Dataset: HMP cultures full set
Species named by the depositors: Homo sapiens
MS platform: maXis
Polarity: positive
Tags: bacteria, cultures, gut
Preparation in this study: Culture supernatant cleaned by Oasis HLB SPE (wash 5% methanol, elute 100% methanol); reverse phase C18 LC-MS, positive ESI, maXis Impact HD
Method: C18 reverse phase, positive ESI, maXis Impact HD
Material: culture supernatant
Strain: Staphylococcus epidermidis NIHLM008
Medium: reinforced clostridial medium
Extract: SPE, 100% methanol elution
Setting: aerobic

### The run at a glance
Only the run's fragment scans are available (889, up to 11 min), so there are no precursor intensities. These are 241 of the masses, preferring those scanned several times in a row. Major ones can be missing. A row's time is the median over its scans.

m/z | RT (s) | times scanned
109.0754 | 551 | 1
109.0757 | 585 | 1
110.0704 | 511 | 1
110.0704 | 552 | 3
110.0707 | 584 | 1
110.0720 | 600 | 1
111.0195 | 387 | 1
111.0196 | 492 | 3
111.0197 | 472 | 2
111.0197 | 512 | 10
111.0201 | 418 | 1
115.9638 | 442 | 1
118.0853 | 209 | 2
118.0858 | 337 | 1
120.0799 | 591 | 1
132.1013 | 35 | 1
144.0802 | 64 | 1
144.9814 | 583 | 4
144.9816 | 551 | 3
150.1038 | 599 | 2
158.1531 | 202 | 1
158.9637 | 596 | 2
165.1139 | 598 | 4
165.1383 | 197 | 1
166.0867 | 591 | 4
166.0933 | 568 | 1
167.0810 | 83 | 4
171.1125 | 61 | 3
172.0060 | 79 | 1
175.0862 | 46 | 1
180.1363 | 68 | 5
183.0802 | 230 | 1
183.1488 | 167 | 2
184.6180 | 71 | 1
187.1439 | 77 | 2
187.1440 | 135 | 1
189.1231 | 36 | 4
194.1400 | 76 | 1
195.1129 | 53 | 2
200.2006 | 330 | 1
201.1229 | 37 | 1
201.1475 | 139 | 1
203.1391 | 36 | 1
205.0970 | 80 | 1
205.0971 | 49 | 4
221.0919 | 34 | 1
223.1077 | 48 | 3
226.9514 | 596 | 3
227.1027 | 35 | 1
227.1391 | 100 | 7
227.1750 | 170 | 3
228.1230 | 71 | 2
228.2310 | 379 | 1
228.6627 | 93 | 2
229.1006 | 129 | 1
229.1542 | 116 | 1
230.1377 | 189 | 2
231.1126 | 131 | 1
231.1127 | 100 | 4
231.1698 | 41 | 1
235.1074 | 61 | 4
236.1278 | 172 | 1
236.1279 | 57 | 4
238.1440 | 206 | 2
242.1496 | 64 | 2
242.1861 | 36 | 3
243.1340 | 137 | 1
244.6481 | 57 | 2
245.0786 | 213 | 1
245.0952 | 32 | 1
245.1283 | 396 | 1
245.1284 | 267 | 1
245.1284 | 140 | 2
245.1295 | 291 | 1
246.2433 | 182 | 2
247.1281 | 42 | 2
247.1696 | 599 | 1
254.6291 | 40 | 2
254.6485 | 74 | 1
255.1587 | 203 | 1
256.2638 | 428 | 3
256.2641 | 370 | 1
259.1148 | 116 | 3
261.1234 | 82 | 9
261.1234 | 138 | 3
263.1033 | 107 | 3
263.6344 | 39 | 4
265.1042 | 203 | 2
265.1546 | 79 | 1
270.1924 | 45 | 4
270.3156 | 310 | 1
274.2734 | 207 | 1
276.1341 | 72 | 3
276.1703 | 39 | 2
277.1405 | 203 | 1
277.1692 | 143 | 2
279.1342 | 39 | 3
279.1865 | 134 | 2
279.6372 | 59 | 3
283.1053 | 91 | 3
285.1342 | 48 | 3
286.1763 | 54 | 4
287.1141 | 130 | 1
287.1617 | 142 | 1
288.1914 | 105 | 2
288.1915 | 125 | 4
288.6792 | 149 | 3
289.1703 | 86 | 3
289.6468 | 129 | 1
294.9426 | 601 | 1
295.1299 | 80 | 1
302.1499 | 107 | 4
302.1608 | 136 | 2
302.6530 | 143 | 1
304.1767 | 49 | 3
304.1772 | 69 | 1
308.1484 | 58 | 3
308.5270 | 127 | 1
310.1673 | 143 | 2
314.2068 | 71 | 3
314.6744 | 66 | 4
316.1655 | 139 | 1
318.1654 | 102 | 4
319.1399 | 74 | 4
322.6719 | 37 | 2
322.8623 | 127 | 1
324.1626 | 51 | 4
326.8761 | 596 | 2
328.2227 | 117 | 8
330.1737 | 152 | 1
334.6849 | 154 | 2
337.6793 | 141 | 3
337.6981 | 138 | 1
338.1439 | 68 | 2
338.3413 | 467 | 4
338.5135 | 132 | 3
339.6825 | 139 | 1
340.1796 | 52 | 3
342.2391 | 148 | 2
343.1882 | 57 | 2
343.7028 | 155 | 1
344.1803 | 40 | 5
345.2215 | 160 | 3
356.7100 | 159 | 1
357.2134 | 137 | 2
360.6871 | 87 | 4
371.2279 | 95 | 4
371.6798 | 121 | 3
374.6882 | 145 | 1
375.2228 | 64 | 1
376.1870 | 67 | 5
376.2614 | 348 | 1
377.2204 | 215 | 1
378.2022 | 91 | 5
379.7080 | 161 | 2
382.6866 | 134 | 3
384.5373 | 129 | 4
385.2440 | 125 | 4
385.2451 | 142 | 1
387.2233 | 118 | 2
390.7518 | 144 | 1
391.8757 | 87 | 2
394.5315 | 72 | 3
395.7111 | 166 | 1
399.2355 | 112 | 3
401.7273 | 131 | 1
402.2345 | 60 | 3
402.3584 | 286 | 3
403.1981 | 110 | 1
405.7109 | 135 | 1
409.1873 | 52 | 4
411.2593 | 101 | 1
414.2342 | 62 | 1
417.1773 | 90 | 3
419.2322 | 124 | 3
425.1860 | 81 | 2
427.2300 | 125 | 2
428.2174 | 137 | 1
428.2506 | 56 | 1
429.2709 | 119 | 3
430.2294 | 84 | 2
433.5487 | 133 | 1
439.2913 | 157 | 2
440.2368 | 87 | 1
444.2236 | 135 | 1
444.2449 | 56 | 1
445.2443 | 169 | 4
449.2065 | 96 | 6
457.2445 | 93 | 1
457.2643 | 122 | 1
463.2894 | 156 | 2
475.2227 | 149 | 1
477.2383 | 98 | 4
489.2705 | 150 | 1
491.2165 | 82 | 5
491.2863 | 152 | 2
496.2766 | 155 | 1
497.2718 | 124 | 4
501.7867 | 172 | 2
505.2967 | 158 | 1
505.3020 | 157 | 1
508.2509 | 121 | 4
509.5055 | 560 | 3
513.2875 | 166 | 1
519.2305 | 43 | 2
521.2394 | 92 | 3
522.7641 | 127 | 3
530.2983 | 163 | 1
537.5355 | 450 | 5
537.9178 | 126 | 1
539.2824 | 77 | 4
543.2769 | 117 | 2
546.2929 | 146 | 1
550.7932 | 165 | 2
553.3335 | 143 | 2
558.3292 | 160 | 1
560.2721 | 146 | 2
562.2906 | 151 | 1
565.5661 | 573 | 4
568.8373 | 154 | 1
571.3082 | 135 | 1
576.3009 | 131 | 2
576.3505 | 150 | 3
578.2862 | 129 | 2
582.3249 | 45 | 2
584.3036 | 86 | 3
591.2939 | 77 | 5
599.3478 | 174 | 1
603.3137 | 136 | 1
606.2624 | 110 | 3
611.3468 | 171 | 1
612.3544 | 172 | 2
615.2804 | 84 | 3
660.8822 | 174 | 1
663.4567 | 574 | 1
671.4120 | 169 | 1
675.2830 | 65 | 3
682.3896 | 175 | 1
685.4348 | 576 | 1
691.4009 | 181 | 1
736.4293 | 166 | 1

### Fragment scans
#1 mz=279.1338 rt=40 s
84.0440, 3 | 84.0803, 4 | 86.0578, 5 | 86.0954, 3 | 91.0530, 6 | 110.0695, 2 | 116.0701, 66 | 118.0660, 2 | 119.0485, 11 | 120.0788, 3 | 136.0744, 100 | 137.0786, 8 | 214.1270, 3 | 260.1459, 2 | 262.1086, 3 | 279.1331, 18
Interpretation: C14H18N2O4, [M+H]+: tyrosyl-proline or an isomer (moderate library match). NC(Cc1ccc(O)cc1)C(=O)N1CCCC1C(=O)O. (Organic acids and derivatives / Carboxylic acids and derivatives).
Peaks:
84.0440 C4H6NO+
84.0803 C5H10N+
86.0954 C5H12N+
91.0530 C7H7+
116.0701 C5H10NO2+
119.0485 C8H7O+
136.0744 C8H10NO+
279.1331 C14H19N2O4+ precursor

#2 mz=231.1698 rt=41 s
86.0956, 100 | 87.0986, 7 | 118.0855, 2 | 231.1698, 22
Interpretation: Tentatively H-Ile-Val-OH, CCC(C)C(N)C(=O)NC(C(=O)O)C(C)C or a related isomer (C11H22N2O3, [M+H]+). Likely class: Carboxylic acids and derivatives.
Peaks:
86.0956 C5H12N+
231.1698 C11H23N2O3+ precursor

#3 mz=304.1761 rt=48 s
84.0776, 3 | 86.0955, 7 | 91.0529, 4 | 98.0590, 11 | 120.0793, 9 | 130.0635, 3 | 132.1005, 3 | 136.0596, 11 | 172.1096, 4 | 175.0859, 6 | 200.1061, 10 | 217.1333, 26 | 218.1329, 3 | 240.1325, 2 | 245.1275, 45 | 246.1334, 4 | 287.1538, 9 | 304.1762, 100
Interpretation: [M+H]+ of C15H21N5O2; probably N=C(N)NCCCC1NC(=O)C(Cc2ccccc2)NC1=O or a near isomer.
Peaks:
86.0955 C5H12N+
91.0529 C7H7+
98.0590 C5H8NO+
130.0635 C9H8N+
132.1005 C6H14NO2+
175.0859 C10H11N2O+
200.1061 C13H14NO+
217.1333 C13H17N2O+
245.1275 C14H17N2O2+
304.1762 C15H22N5O2+ precursor

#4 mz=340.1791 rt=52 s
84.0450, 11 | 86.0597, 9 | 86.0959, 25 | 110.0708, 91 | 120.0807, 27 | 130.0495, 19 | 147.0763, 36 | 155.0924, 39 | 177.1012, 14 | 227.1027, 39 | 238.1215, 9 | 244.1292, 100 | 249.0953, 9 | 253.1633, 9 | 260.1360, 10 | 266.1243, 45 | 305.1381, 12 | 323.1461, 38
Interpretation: [M+H]+ of C18H21N5O2; probably Alogliptin, Cn1c(=O)cc(N2CCCC(N)C2)n(Cc2ccccc2C#N)c1=O or a near isomer. A better scan would help confirm this.
Peaks:
84.0450 C4H6NO+
86.0597 C4H8NO+
86.0959 C5H12N+
110.0708 C5H8N3+
155.0924 C6H11N4O+
177.1012 C10H13N2O+
227.1027 C13H13N3O+•
238.1215 C16H16NO+
244.1292 C13H16N4O+•
305.1381 C18H17N4O+
Possible structures for C18H21N5O2 [M+H]+ (probability):
0.44 Alogliptin, Cn1c(=O)cc(N2CCCC(N)C2)n(Cc2ccccc2C#N)c1=O
0.56 not listed

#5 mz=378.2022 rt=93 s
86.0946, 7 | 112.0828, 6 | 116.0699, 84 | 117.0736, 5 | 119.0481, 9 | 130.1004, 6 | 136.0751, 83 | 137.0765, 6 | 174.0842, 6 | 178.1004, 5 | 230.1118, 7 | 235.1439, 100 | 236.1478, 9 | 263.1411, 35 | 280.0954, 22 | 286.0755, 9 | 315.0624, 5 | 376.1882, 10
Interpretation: Tentatively Tyr-Val-Pro, CC(C)C(NC(=O)C(N)Cc1ccc(O)cc1)C(=O)N1CCCC1C(=O)O or a related isomer (C19H27N3O5, [M+H]+). Likely class: Carboxylic acids and derivatives.
Peaks:
116.0699 C5H10NO2+
119.0481 C8H7O+
136.0751 C8H10NO+
230.1118 C9H16N3O4+
235.1439 C13H19N2O2+
263.1411 C17H17N3+•

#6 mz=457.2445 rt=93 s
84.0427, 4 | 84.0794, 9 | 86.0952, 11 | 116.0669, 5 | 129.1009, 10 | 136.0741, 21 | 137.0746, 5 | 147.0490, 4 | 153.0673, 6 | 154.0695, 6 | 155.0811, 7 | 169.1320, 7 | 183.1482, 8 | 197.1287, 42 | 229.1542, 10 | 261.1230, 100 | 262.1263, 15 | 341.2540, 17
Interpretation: Tentatively Mabetailiamide, CC(C)C1NC(=O)C2CCCN2C(=O)C(Cc2ccc(O)cc2)NC(=O)C2CCCN2C1=O or a related isomer (C24H32N4O5, [M+H]+). Likely class: Carboxylic acids and derivatives.
Peaks:
84.0794 C5H10N+
86.0952 C5H12N+
129.1009 C6H13N2O+
154.0695 C4H12NO5+
155.0811 C7H11N2O2+
169.1320 C9H17N2O+
183.1482 C10H19N2O+
197.1287 C10H17N2O2+
229.1542 C11H21N2O3+
261.1230 C14H17N2O3+

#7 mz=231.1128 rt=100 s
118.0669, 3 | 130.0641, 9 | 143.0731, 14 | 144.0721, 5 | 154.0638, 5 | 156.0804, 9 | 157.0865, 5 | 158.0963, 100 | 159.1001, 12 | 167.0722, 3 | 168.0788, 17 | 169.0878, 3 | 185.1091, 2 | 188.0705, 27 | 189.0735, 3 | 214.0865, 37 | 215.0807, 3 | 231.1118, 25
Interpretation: Tentative: Tetrahydroharman-3-carboxylic acid (C13H14N2O2, [M+H]+), CC1NC(C(=O)O)Cc2c1[nH]c1ccccc21, or a close isomer.
Peaks:
130.0641 C9H8N+
143.0731 C10H9N+•
154.0638 C11H8N+
158.0963 C11H12N+
188.0705 C11H10NO2+
214.0865 C13H12NO2+
231.1118 C13H15N2O2+ precursor

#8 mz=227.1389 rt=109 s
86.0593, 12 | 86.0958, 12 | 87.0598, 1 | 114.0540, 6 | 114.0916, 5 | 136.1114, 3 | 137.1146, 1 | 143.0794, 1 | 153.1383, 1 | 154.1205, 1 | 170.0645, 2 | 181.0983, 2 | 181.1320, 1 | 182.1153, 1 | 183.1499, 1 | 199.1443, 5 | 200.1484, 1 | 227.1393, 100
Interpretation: [M+H]+, C11H18N2O3, CC(C)CC1NC(=O)C2CC(O)CN2C1=O, cyclo(L-Leu-L-4-Hyp) [level 2] Isomers are not excluded.
Peaks:
86.0593 C4H8NO+
86.0958 C5H12N+
114.0540 C5H8NO2+
114.0916 C6H12NO+
136.1114 C9H14N+
153.1383 C9H17N2+
181.1320 C10H17N2O+
199.1443 C10H19N2O2+
227.1393 C11H19N2O3+ precursor

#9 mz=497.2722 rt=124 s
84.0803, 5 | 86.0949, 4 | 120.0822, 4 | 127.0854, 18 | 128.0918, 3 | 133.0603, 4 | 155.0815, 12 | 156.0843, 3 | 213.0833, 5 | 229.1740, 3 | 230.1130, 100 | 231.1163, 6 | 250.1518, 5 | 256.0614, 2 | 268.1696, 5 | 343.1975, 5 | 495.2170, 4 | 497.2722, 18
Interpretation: Tentatively CCC(C)C(NC(=O)C1CCCN1C(=O)CN)C(=O)N1CCCC1C(=O)NC(CC(N)=O)C(=O)O or a related isomer (C22H36N6O7, [M+H]+). Likely class: Polypeptides.
Peaks:
84.0803 C5H10N+
127.0854 C6H11N2O+
133.0603 C4H9N2O3+
155.0815 C7H11N2O2+
230.1130 C9H16N3O4+
268.1696 C18H22NO+
497.2722 C22H37N6O7+ precursor

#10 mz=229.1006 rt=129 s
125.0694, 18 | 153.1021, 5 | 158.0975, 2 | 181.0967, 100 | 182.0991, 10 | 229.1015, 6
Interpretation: Tentatively cyclo(methionylpropyl), CSCCC1NC(=O)C2CCCN2C1=O or a related isomer (C10H16N2O2S, [M+H]+).
Peaks:
125.0694 C6H9N2O+
153.1021 C8H13N2O+
181.0967 C9H13N2O2+
229.1015 C10H17N2O2S+ precursor

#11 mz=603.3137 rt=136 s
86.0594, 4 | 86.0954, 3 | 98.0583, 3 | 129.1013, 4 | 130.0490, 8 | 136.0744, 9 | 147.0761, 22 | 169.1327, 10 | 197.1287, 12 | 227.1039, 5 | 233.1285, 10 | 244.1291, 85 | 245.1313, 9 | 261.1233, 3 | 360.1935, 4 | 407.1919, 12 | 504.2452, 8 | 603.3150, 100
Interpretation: [M+H]+ of C29H42N6O8; probably CC(C)C(N)C(=O)N1CCCC1C(=O)NC(Cc1ccc(O)cc1)C(=O)N1CCCC1C(=O)NC(CCC(N)=O)C(=O)O or a near isomer.
Peaks:
86.0594 C4H8NO+
129.1013 C6H13N2O+
130.0490 C5H8NO3+
136.0744 C8H10NO+
147.0761 C5H11N2O3+
169.1327 C9H17N2O+
197.1287 C10H17N2O2+
227.1039 C11H11N6+
233.1285 C13H17N2O2+
244.1291 C10H18N3O4+
360.1935 C24H26NO2+
504.2452 C24H34N5O7+
603.3150 C29H43N6O8+ precursor

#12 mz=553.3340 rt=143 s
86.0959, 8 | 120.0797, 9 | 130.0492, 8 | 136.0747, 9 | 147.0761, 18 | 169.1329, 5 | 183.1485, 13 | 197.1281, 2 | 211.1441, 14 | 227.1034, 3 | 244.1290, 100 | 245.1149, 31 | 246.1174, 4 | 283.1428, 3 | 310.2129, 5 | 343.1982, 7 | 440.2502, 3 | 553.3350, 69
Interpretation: Tentatively CC(C)CC(N)C(=O)N1CCCC1C(=O)NC(C(=O)N1CCCC1C(=O)NC(CCC(N)=O)C(=O)O)C(C)C or a related isomer (C26H44N6O7, [M+H]+).
Peaks:
86.0959 C5H12N+
130.0492 C5H8NO3+
136.0747 C8H10NO+
147.0761 C5H11N2O3+
169.1329 C9H17N2O+
183.1485 C10H19N2O+
211.1441 C11H19N2O2+
244.1290 C10H18N3O4+
553.3350 C26H45N6O7+ precursor

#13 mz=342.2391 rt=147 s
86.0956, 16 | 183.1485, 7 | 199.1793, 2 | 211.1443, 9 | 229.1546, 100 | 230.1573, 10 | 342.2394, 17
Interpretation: [M+H]+, C17H31N3O4, CCC(C)C(N)C(=O)N1CCCC1C(=O)NC(C(=O)O)C(C)CC, diprotin A [level 2] Regioisomers cannot be ruled out by MS2. Class: Organic acids and derivatives > Carboxylic acids and derivatives.
Peaks:
86.0956 C5H12N+
183.1485 C10H19N2O+
211.1443 C11H19N2O2+
229.1546 C11H21N2O3+
342.2394 C17H32N3O4+ precursor

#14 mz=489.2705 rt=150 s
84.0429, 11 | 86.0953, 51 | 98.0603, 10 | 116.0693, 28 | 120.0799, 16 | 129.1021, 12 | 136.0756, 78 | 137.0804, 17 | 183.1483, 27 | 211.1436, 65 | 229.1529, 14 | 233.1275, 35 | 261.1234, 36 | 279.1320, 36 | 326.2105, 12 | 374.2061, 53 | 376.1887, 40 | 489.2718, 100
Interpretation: Tentatively CC(C)CC(N)C(=O)N1CCCC1C(=O)NC(Cc1ccc(O)cc1)C(=O)N1CCCC1C(=O)O or a related isomer (C25H36N4O6, [M+H]+). Likely class: Polypeptides.
Peaks:
86.0953 C5H12N+
98.0603 C5H8NO+
116.0693 C5H10NO2+
129.1021 C6H13N2O+
136.0756 C8H10NO+
183.1483 C10H19N2O+
211.1436 C11H19N2O2+
229.1529 C11H21N2O3+
233.1275 C13H17N2O2+
261.1234 C14H17N2O3+
279.1320 C14H19N2O4+
326.2105 C21H28NO2+
374.2061 C20H28N3O4+
376.1887 C24H26NO3+
489.2718 C25H37N4O6+ precursor
Possible structures for C25H36N4O6 [M+H]+ (probability):
0.34 CC(C)CC(N)C(=O)N1CCCC1C(=O)NC(Cc1ccc(O)cc1)C(=O)N1CCCC1C(=O)O
0.06 CCC(C)C(N)C(=O)N1CCCC1C(=O)NC(Cc1ccc(O)cc1)C(=O)N1CCCC1C(=O)O (in silico)
0.60 not listed

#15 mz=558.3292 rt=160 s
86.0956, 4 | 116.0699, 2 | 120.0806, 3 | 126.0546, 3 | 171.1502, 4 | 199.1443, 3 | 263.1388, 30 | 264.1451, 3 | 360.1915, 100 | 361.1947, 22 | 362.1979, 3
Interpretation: [M+H]+ of C29H43N5O6; probably CC(C)C(N)C(=O)NC(C(=O)N1CCCC1C(=O)N1CCCC1C(=O)NC(Cc1ccccc1)C(=O)O)C(C)C or a near isomer. Likely class: Polypeptides.
Peaks:
263.1388 C14H19N2O3+
360.1915 C19H26N3O4+

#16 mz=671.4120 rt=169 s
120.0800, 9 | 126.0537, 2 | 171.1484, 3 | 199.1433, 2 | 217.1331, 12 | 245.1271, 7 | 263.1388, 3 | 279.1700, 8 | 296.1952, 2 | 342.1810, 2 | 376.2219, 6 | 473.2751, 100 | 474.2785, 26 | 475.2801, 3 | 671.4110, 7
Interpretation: Tentatively CC(C)CC(NC(=O)C(Cc1ccccc1)NC(=O)C1CCCN1C(=O)C1CCCN1C(=O)C(NC(=O)C(N)C(C)C)C(C)C)C(=O)O or a related isomer (C35H54N6O7, [M+H]+). Likely class: Polypeptides.
Peaks:
217.1331 C13H17N2O+
245.1271 C14H17N2O2+
279.1700 C15H23N2O3+
376.2219 C20H30N3O4+
473.2751 C25H37N4O5+
671.4110 C35H55N6O7+ precursor

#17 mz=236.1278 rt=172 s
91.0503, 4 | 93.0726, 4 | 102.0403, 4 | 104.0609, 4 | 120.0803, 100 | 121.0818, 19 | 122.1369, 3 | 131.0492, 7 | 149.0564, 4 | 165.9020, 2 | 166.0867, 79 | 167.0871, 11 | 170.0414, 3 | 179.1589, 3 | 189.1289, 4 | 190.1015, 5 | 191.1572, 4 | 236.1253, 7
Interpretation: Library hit: Phe-C4:0; C13H17NO3; [M+H]+; CCCC(=O)NC(Cc1ccccc1)C(=O)O.
Peaks:
131.0492 C9H7O+
166.0867 C9H12NO2+
236.1253 C13H18NO3+ precursor

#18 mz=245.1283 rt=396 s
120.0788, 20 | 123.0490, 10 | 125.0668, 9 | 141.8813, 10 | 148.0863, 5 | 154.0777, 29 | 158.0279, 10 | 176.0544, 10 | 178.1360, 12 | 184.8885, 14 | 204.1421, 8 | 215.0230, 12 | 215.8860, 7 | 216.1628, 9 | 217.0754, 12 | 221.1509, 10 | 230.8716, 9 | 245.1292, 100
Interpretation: Tentatively cyclo(L-Phe-D-Pro), O=C1NC(Cc2ccccc2)C(=O)N2CCCC12 or a related isomer (C14H16N2O2, [M+H]+).

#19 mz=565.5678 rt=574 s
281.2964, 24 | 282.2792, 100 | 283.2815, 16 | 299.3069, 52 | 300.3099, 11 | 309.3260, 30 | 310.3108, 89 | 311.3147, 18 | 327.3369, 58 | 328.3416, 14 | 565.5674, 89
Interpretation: [M+H]+ of C36H72N2O2; probably N-[2-(hexadecanoylamino)ethyl]octadecanamide, CCCCCCCCCCCCCCCCCC(=O)NCCNC(=O)CCCCCCCCCCCCCCC or a near isomer. Likely class: Fatty Acyls.
Peaks:
282.2792 C18H36NO+
309.3260 C20H41N2+
310.3108 C20H40NO+
327.3369 C20H43N2O+
565.5674 C36H73N2O2+ precursor

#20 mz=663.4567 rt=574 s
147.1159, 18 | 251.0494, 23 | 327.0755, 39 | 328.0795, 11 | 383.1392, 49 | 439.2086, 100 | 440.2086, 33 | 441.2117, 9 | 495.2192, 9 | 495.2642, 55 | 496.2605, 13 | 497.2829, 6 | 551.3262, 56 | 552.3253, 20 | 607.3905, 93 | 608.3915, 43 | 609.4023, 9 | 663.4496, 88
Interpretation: [M+H]+ of C42H63O4P; best candidate, uncertain: Tris(2,4-di-tert-butylphenyl)phosphate, CC(C)(C)c1ccc(OP(=O)(Oc2ccc(C(C)(C)C)cc2C(C)(C)C)Oc2ccc(C(C)(C)C)cc2C(C)(C)C)c(C(C)(C)C)c1. Likely class: Organic phosphoric acids and derivatives.
Peaks:
147.1159 C11H15+
327.0755 C18H16O4P+
383.1392 C22H24O4P+
440.2086 C26H33O4P+•
495.2642 C30H40O4P+
497.2829 C30H42O4P+
551.3262 C34H48O4P+
607.3905 C38H56O4P+
609.4023 C38H58O4P+
Possible structures for C42H63O4P [M+H]+ (probability):
0.55 Tris(2,4-di-tert-butylphenyl)phosphate, CC(C)(C)c1ccc(OP(=O)(Oc2ccc(C(C)(C)C)cc2C(C)(C)C)Oc2ccc(C(C)(C)C)cc2C(C)(C)C)c(C(C)(C)C)c1
0.45 not listed

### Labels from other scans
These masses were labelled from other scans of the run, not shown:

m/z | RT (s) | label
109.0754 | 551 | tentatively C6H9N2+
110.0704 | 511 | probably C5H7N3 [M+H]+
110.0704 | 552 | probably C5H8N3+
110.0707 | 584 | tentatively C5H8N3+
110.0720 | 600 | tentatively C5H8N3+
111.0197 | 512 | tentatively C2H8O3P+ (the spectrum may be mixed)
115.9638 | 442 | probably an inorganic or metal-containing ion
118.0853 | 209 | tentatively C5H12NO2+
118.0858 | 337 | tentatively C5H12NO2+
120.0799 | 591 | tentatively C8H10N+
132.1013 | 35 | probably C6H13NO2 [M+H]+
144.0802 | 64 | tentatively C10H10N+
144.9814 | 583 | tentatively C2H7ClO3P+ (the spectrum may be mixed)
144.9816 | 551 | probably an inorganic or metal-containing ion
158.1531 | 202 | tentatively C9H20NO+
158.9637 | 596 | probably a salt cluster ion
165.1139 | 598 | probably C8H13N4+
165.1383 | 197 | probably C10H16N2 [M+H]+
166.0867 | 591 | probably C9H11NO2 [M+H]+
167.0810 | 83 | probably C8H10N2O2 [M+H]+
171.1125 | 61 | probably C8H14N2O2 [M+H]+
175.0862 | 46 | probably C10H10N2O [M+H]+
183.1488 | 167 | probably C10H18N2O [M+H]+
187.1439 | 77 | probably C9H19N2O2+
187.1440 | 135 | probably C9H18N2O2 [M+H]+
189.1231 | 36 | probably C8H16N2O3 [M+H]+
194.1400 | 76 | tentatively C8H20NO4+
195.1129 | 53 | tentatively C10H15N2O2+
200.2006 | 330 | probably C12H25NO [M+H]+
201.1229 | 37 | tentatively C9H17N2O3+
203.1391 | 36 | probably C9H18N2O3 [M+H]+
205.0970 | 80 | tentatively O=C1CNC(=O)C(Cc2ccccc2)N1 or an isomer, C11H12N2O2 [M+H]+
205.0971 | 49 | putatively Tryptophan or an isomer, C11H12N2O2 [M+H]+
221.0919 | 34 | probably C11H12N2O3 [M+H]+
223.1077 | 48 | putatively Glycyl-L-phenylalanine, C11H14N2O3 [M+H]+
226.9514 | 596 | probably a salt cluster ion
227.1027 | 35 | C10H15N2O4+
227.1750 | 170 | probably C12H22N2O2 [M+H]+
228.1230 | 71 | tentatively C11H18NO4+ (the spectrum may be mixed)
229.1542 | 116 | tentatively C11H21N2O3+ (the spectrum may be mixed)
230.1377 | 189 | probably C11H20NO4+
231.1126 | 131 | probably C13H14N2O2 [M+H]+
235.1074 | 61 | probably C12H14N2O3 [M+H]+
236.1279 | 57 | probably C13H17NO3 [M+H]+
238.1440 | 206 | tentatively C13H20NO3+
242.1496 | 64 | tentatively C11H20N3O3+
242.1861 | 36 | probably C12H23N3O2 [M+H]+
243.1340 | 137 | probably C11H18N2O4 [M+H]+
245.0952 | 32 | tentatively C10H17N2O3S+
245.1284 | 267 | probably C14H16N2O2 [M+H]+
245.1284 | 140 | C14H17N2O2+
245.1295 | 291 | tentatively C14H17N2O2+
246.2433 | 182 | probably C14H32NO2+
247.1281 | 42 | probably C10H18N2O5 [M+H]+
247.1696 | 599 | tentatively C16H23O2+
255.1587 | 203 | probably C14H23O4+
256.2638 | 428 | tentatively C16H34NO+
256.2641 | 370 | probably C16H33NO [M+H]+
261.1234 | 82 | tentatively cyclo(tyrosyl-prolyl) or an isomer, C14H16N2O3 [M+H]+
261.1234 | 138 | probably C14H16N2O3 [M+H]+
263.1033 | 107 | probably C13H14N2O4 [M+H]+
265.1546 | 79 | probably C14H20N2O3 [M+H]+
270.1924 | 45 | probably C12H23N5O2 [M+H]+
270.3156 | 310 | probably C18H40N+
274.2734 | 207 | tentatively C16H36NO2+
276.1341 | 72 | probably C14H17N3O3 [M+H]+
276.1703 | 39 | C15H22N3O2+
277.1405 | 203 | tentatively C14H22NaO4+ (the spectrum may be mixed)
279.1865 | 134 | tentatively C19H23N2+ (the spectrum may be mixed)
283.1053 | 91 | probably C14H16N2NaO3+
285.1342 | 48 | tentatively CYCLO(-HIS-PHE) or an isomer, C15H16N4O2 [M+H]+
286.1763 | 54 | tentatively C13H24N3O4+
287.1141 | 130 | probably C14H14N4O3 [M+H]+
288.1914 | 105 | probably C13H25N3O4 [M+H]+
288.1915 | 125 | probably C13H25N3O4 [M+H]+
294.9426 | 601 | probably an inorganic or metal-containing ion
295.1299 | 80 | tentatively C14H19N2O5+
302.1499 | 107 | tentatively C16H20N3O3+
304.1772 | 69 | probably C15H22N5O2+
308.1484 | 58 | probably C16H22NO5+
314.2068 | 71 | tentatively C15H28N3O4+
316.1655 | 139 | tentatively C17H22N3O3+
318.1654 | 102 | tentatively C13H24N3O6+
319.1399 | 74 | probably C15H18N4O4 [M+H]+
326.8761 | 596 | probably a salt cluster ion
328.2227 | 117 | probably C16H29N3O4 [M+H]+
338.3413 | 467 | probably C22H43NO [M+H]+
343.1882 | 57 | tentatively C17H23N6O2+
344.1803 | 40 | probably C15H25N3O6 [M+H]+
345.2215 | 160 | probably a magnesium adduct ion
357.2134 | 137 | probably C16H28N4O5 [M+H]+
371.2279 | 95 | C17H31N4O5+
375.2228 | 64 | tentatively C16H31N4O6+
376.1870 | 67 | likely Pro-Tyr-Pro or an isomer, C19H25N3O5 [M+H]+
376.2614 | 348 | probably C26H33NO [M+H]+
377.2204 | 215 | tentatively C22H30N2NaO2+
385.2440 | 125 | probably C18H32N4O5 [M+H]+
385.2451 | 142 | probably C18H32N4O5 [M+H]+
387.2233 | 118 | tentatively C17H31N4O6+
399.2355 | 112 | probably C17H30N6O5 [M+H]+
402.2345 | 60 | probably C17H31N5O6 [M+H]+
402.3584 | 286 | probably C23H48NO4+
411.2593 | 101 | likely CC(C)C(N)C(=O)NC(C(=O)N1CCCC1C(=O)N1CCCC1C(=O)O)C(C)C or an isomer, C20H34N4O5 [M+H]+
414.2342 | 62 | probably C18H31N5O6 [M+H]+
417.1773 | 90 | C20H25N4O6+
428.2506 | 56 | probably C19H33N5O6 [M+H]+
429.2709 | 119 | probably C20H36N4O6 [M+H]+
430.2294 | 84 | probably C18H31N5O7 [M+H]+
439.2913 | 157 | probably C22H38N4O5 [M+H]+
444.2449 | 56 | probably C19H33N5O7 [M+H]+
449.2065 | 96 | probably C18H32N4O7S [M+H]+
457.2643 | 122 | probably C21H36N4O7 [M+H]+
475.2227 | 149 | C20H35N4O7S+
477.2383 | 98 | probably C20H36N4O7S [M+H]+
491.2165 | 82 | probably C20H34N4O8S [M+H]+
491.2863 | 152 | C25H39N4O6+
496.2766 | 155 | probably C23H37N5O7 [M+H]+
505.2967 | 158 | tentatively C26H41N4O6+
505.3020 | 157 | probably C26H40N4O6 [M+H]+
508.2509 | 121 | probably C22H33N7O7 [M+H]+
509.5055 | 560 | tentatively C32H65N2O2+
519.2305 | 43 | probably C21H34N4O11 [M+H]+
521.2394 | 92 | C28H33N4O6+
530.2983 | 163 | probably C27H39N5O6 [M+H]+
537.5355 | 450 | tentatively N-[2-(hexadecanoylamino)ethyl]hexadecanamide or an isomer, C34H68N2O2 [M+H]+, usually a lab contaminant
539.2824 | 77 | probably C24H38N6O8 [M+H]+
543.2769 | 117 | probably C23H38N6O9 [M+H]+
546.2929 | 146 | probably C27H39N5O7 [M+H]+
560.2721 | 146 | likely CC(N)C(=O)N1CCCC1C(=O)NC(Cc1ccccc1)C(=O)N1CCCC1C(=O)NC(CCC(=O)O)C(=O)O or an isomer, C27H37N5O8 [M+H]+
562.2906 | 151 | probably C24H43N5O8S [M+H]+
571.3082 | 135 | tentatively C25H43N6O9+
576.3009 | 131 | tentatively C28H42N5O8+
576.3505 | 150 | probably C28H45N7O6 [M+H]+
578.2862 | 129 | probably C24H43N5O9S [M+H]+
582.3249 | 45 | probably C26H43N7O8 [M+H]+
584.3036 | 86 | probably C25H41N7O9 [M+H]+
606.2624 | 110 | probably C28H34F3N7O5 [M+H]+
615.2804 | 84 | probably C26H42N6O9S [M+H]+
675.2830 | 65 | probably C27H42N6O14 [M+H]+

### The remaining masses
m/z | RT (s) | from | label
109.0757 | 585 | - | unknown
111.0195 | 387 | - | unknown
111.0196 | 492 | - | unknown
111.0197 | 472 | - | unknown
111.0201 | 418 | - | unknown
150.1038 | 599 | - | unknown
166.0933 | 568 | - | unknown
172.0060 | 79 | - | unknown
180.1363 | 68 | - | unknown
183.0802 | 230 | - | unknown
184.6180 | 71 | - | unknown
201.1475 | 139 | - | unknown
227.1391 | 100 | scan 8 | putatively cyclo(L-Leu-L-4-Hyp) or an isomer, C11H18N2O3 [M+H]+
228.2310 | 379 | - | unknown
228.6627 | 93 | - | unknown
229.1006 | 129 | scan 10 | tentatively cyclo(methionylpropyl) or an isomer, C10H16N2O2S [M+H]+
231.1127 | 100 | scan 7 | tentatively Tetrahydroharman-3-carboxylic acid or an isomer, C13H14N2O2 [M+H]+
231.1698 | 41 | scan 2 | tentatively H-Ile-Val-OH or an isomer, C11H22N2O3 [M+H]+
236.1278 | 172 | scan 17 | putatively Phe-C4:0, C13H17NO3 [M+H]+
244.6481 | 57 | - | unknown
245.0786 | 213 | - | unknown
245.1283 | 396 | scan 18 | tentatively cyclo(L-Phe-D-Pro) or an isomer, C14H16N2O2 [M+H]+
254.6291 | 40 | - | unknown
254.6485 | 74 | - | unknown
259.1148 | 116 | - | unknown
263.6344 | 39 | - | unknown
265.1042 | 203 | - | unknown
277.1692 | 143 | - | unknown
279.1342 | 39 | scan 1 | tentatively tyrosyl-proline or an isomer, C14H18N2O4 [M+H]+
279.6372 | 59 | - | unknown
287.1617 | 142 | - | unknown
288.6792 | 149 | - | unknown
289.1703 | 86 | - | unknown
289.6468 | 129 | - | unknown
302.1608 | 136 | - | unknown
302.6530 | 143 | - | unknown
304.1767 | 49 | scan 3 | likely N=C(N)NCCCC1NC(=O)C(Cc2ccccc2)NC1=O or an isomer, C15H21N5O2 [M+H]+
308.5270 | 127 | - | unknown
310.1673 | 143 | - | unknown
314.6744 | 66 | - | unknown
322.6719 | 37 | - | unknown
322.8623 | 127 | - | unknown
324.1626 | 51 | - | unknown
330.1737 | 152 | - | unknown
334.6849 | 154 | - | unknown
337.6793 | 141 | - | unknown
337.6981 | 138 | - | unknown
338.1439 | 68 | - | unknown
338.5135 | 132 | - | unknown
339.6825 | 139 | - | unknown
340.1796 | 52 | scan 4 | likely Alogliptin or an isomer, C18H21N5O2 [M+H]+
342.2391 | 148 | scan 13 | putatively diprotin A or an isomer, C17H31N3O4 [M+H]+
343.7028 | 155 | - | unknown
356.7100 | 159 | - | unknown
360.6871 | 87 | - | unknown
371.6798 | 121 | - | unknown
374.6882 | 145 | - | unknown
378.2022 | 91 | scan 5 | tentatively Tyr-Val-Pro or an isomer, C19H27N3O5 [M+H]+
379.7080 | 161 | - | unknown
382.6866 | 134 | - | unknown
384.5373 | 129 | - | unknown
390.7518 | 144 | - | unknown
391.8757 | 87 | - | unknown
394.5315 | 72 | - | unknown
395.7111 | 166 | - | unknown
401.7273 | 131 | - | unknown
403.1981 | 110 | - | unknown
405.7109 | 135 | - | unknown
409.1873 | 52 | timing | probably [2M+H]+ of the molecule that gives 205.0971 (putatively Tryptophan or an isomer)
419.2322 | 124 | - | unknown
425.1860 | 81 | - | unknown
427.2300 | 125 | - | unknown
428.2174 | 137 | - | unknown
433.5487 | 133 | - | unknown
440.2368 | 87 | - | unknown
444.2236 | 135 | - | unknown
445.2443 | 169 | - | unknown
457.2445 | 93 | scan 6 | tentatively Mabetailiamide or an isomer, C24H32N4O5 [M+H]+
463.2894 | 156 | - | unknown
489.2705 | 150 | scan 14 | tentatively CC(C)CC(N)C(=O)N1CCCC1C(=O)NC(Cc1ccc(O)cc1)C(=O)N1CCCC1C(=O)O or an isomer, C25H36N4O6 [M+H]+
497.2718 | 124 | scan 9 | tentatively CCC(C)C(NC(=O)C1CCCN1C(=O)CN)C(=O)N1CCCC1C(=O)NC(CC(N)=O)C(=O)O or an isomer, C22H36N6O7 [M+H]+
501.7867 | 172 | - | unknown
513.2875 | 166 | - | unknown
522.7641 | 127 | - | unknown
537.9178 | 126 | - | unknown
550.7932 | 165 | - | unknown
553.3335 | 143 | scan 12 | tentatively CC(C)CC(N)C(=O)N1CCCC1C(=O)NC(C(=O)N1CCCC1C(=O)NC(CCC(N)=O)C(=O)O)C(C)C or an isomer, C26H44N6O7 [M+H]+
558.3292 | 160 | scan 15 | likely CC(C)C(N)C(=O)NC(C(=O)N1CCCC1C(=O)N1CCCC1C(=O)NC(Cc1ccccc1)C(=O)O)C(C)C or an isomer, C29H43N5O6 [M+H]+
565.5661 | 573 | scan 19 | likely N-[2-(hexadecanoylamino)ethyl]octadecanamide or an isomer, C36H72N2O2 [M+H]+, usually a lab contaminant
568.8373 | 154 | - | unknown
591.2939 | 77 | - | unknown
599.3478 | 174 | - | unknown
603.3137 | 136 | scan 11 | likely CC(C)C(N)C(=O)N1CCCC1C(=O)NC(Cc1ccc(O)cc1)C(=O)N1CCCC1C(=O)NC(CCC(N)=O)C(=O)O or an isomer, C29H42N6O8 [M+H]+
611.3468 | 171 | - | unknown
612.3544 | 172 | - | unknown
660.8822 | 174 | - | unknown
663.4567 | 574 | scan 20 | tentatively Tris(2,4-di-tert-butylphenyl)phosphate, C42H63O4P [M+H]+, usually a lab contaminant
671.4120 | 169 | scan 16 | tentatively CC(C)CC(NC(=O)C(Cc1ccccc1)NC(=O)C1CCCN1C(=O)C1CCCN1C(=O)C(NC(=O)C(N)C(C)C)C(C)C)C(=O)O or an isomer, C35H54N6O7 [M+H]+
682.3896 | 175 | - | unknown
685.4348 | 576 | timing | probably [M+Na]+ of the molecule that gives 663.4567 (tentatively Tris(2,4-di-tert-butylphenyl)phosphate), usually a lab contaminant
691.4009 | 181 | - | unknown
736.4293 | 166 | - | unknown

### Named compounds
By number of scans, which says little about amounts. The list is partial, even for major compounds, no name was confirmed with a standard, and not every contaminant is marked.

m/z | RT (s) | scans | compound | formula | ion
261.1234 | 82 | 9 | tentatively cyclo(tyrosyl-prolyl) or an isomer | C14H16N2O3 | [M+H]+
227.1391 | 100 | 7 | putatively cyclo(L-Leu-L-4-Hyp) or an isomer | C11H18N2O3 | [M+H]+
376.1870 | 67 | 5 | likely Pro-Tyr-Pro or an isomer | C19H25N3O5 | [M+H]+
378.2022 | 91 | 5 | tentatively Tyr-Val-Pro or an isomer | C19H27N3O5 | [M+H]+
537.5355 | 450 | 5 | tentatively N-[2-(hexadecanoylamino)ethyl]hexadecanamide or an isomer, usually a lab contaminant | C34H68N2O2 | [M+H]+
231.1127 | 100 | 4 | tentatively Tetrahydroharman-3-carboxylic acid or an isomer | C13H14N2O2 | [M+H]+
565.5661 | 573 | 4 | likely N-[2-(hexadecanoylamino)ethyl]octadecanamide or an isomer, usually a lab contaminant | C36H72N2O2 | [M+H]+
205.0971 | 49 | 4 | putatively Tryptophan or an isomer | C11H12N2O2 | [M+H]+
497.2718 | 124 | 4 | tentatively CCC(C)C(NC(=O)C1CCCN1C(=O)CN)C(=O)N1CCCC1C(=O)NC(CC(N)=O)C(=O)O or an isomer | C22H36N6O7 | [M+H]+
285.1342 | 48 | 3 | tentatively CYCLO(-HIS-PHE) or an isomer | C15H16N4O2 | [M+H]+
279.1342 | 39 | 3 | tentatively tyrosyl-proline or an isomer | C14H18N2O4 | [M+H]+
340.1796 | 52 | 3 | likely Alogliptin or an isomer | C18H21N5O2 | [M+H]+
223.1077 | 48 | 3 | putatively Glycyl-L-phenylalanine | C11H14N2O3 | [M+H]+
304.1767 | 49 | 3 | likely N=C(N)NCCCC1NC(=O)C(Cc2ccccc2)NC1=O or an isomer | C15H21N5O2 | [M+H]+
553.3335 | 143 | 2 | tentatively CC(C)CC(N)C(=O)N1CCCC1C(=O)NC(C(=O)N1CCCC1C(=O)NC(CCC(N)=O)C(=O)O)C(C)C or an isomer | C26H44N6O7 | [M+H]+
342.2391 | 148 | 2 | putatively diprotin A or an isomer | C17H31N3O4 | [M+H]+
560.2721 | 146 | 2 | likely CC(N)C(=O)N1CCCC1C(=O)NC(Cc1ccccc1)C(=O)N1CCCC1C(=O)NC(CCC(=O)O)C(=O)O or an isomer | C27H37N5O8 | [M+H]+
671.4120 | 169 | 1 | tentatively CC(C)CC(NC(=O)C(Cc1ccccc1)NC(=O)C1CCCN1C(=O)C1CCCN1C(=O)C(NC(=O)C(N)C(C)C)C(C)C)C(=O)O or an isomer | C35H54N6O7 | [M+H]+
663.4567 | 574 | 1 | tentatively Tris(2,4-di-tert-butylphenyl)phosphate, usually a lab contaminant | C42H63O4P | [M+H]+
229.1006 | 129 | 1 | tentatively cyclo(methionylpropyl) or an isomer | C10H16N2O2S | [M+H]+
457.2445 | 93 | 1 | tentatively Mabetailiamide or an isomer | C24H32N4O5 | [M+H]+
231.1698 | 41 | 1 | tentatively H-Ile-Val-OH or an isomer | C11H22N2O3 | [M+H]+
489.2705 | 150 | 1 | tentatively CC(C)CC(N)C(=O)N1CCCC1C(=O)NC(Cc1ccc(O)cc1)C(=O)N1CCCC1C(=O)O or an isomer | C25H36N4O6 | [M+H]+
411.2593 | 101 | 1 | likely CC(C)C(N)C(=O)NC(C(=O)N1CCCC1C(=O)N1CCCC1C(=O)O)C(C)C or an isomer | C20H34N4O5 | [M+H]+
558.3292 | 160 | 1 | likely CC(C)C(N)C(=O)NC(C(=O)N1CCCC1C(=O)N1CCCC1C(=O)NC(Cc1ccccc1)C(=O)O)C(C)C or an isomer | C29H43N5O6 | [M+H]+
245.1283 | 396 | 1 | tentatively cyclo(L-Phe-D-Pro) or an isomer | C14H16N2O2 | [M+H]+
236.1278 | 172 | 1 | putatively Phe-C4:0 | C13H17NO3 | [M+H]+
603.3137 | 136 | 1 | likely CC(C)C(N)C(=O)N1CCCC1C(=O)NC(Cc1ccc(O)cc1)C(=O)N1CCCC1C(=O)NC(CCC(N)=O)C(=O)O or an isomer | C29H42N6O8 | [M+H]+
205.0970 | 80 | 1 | tentatively O=C1CNC(=O)C(Cc2ccccc2)N1 or an isomer | C11H12N2O2 | [M+H]+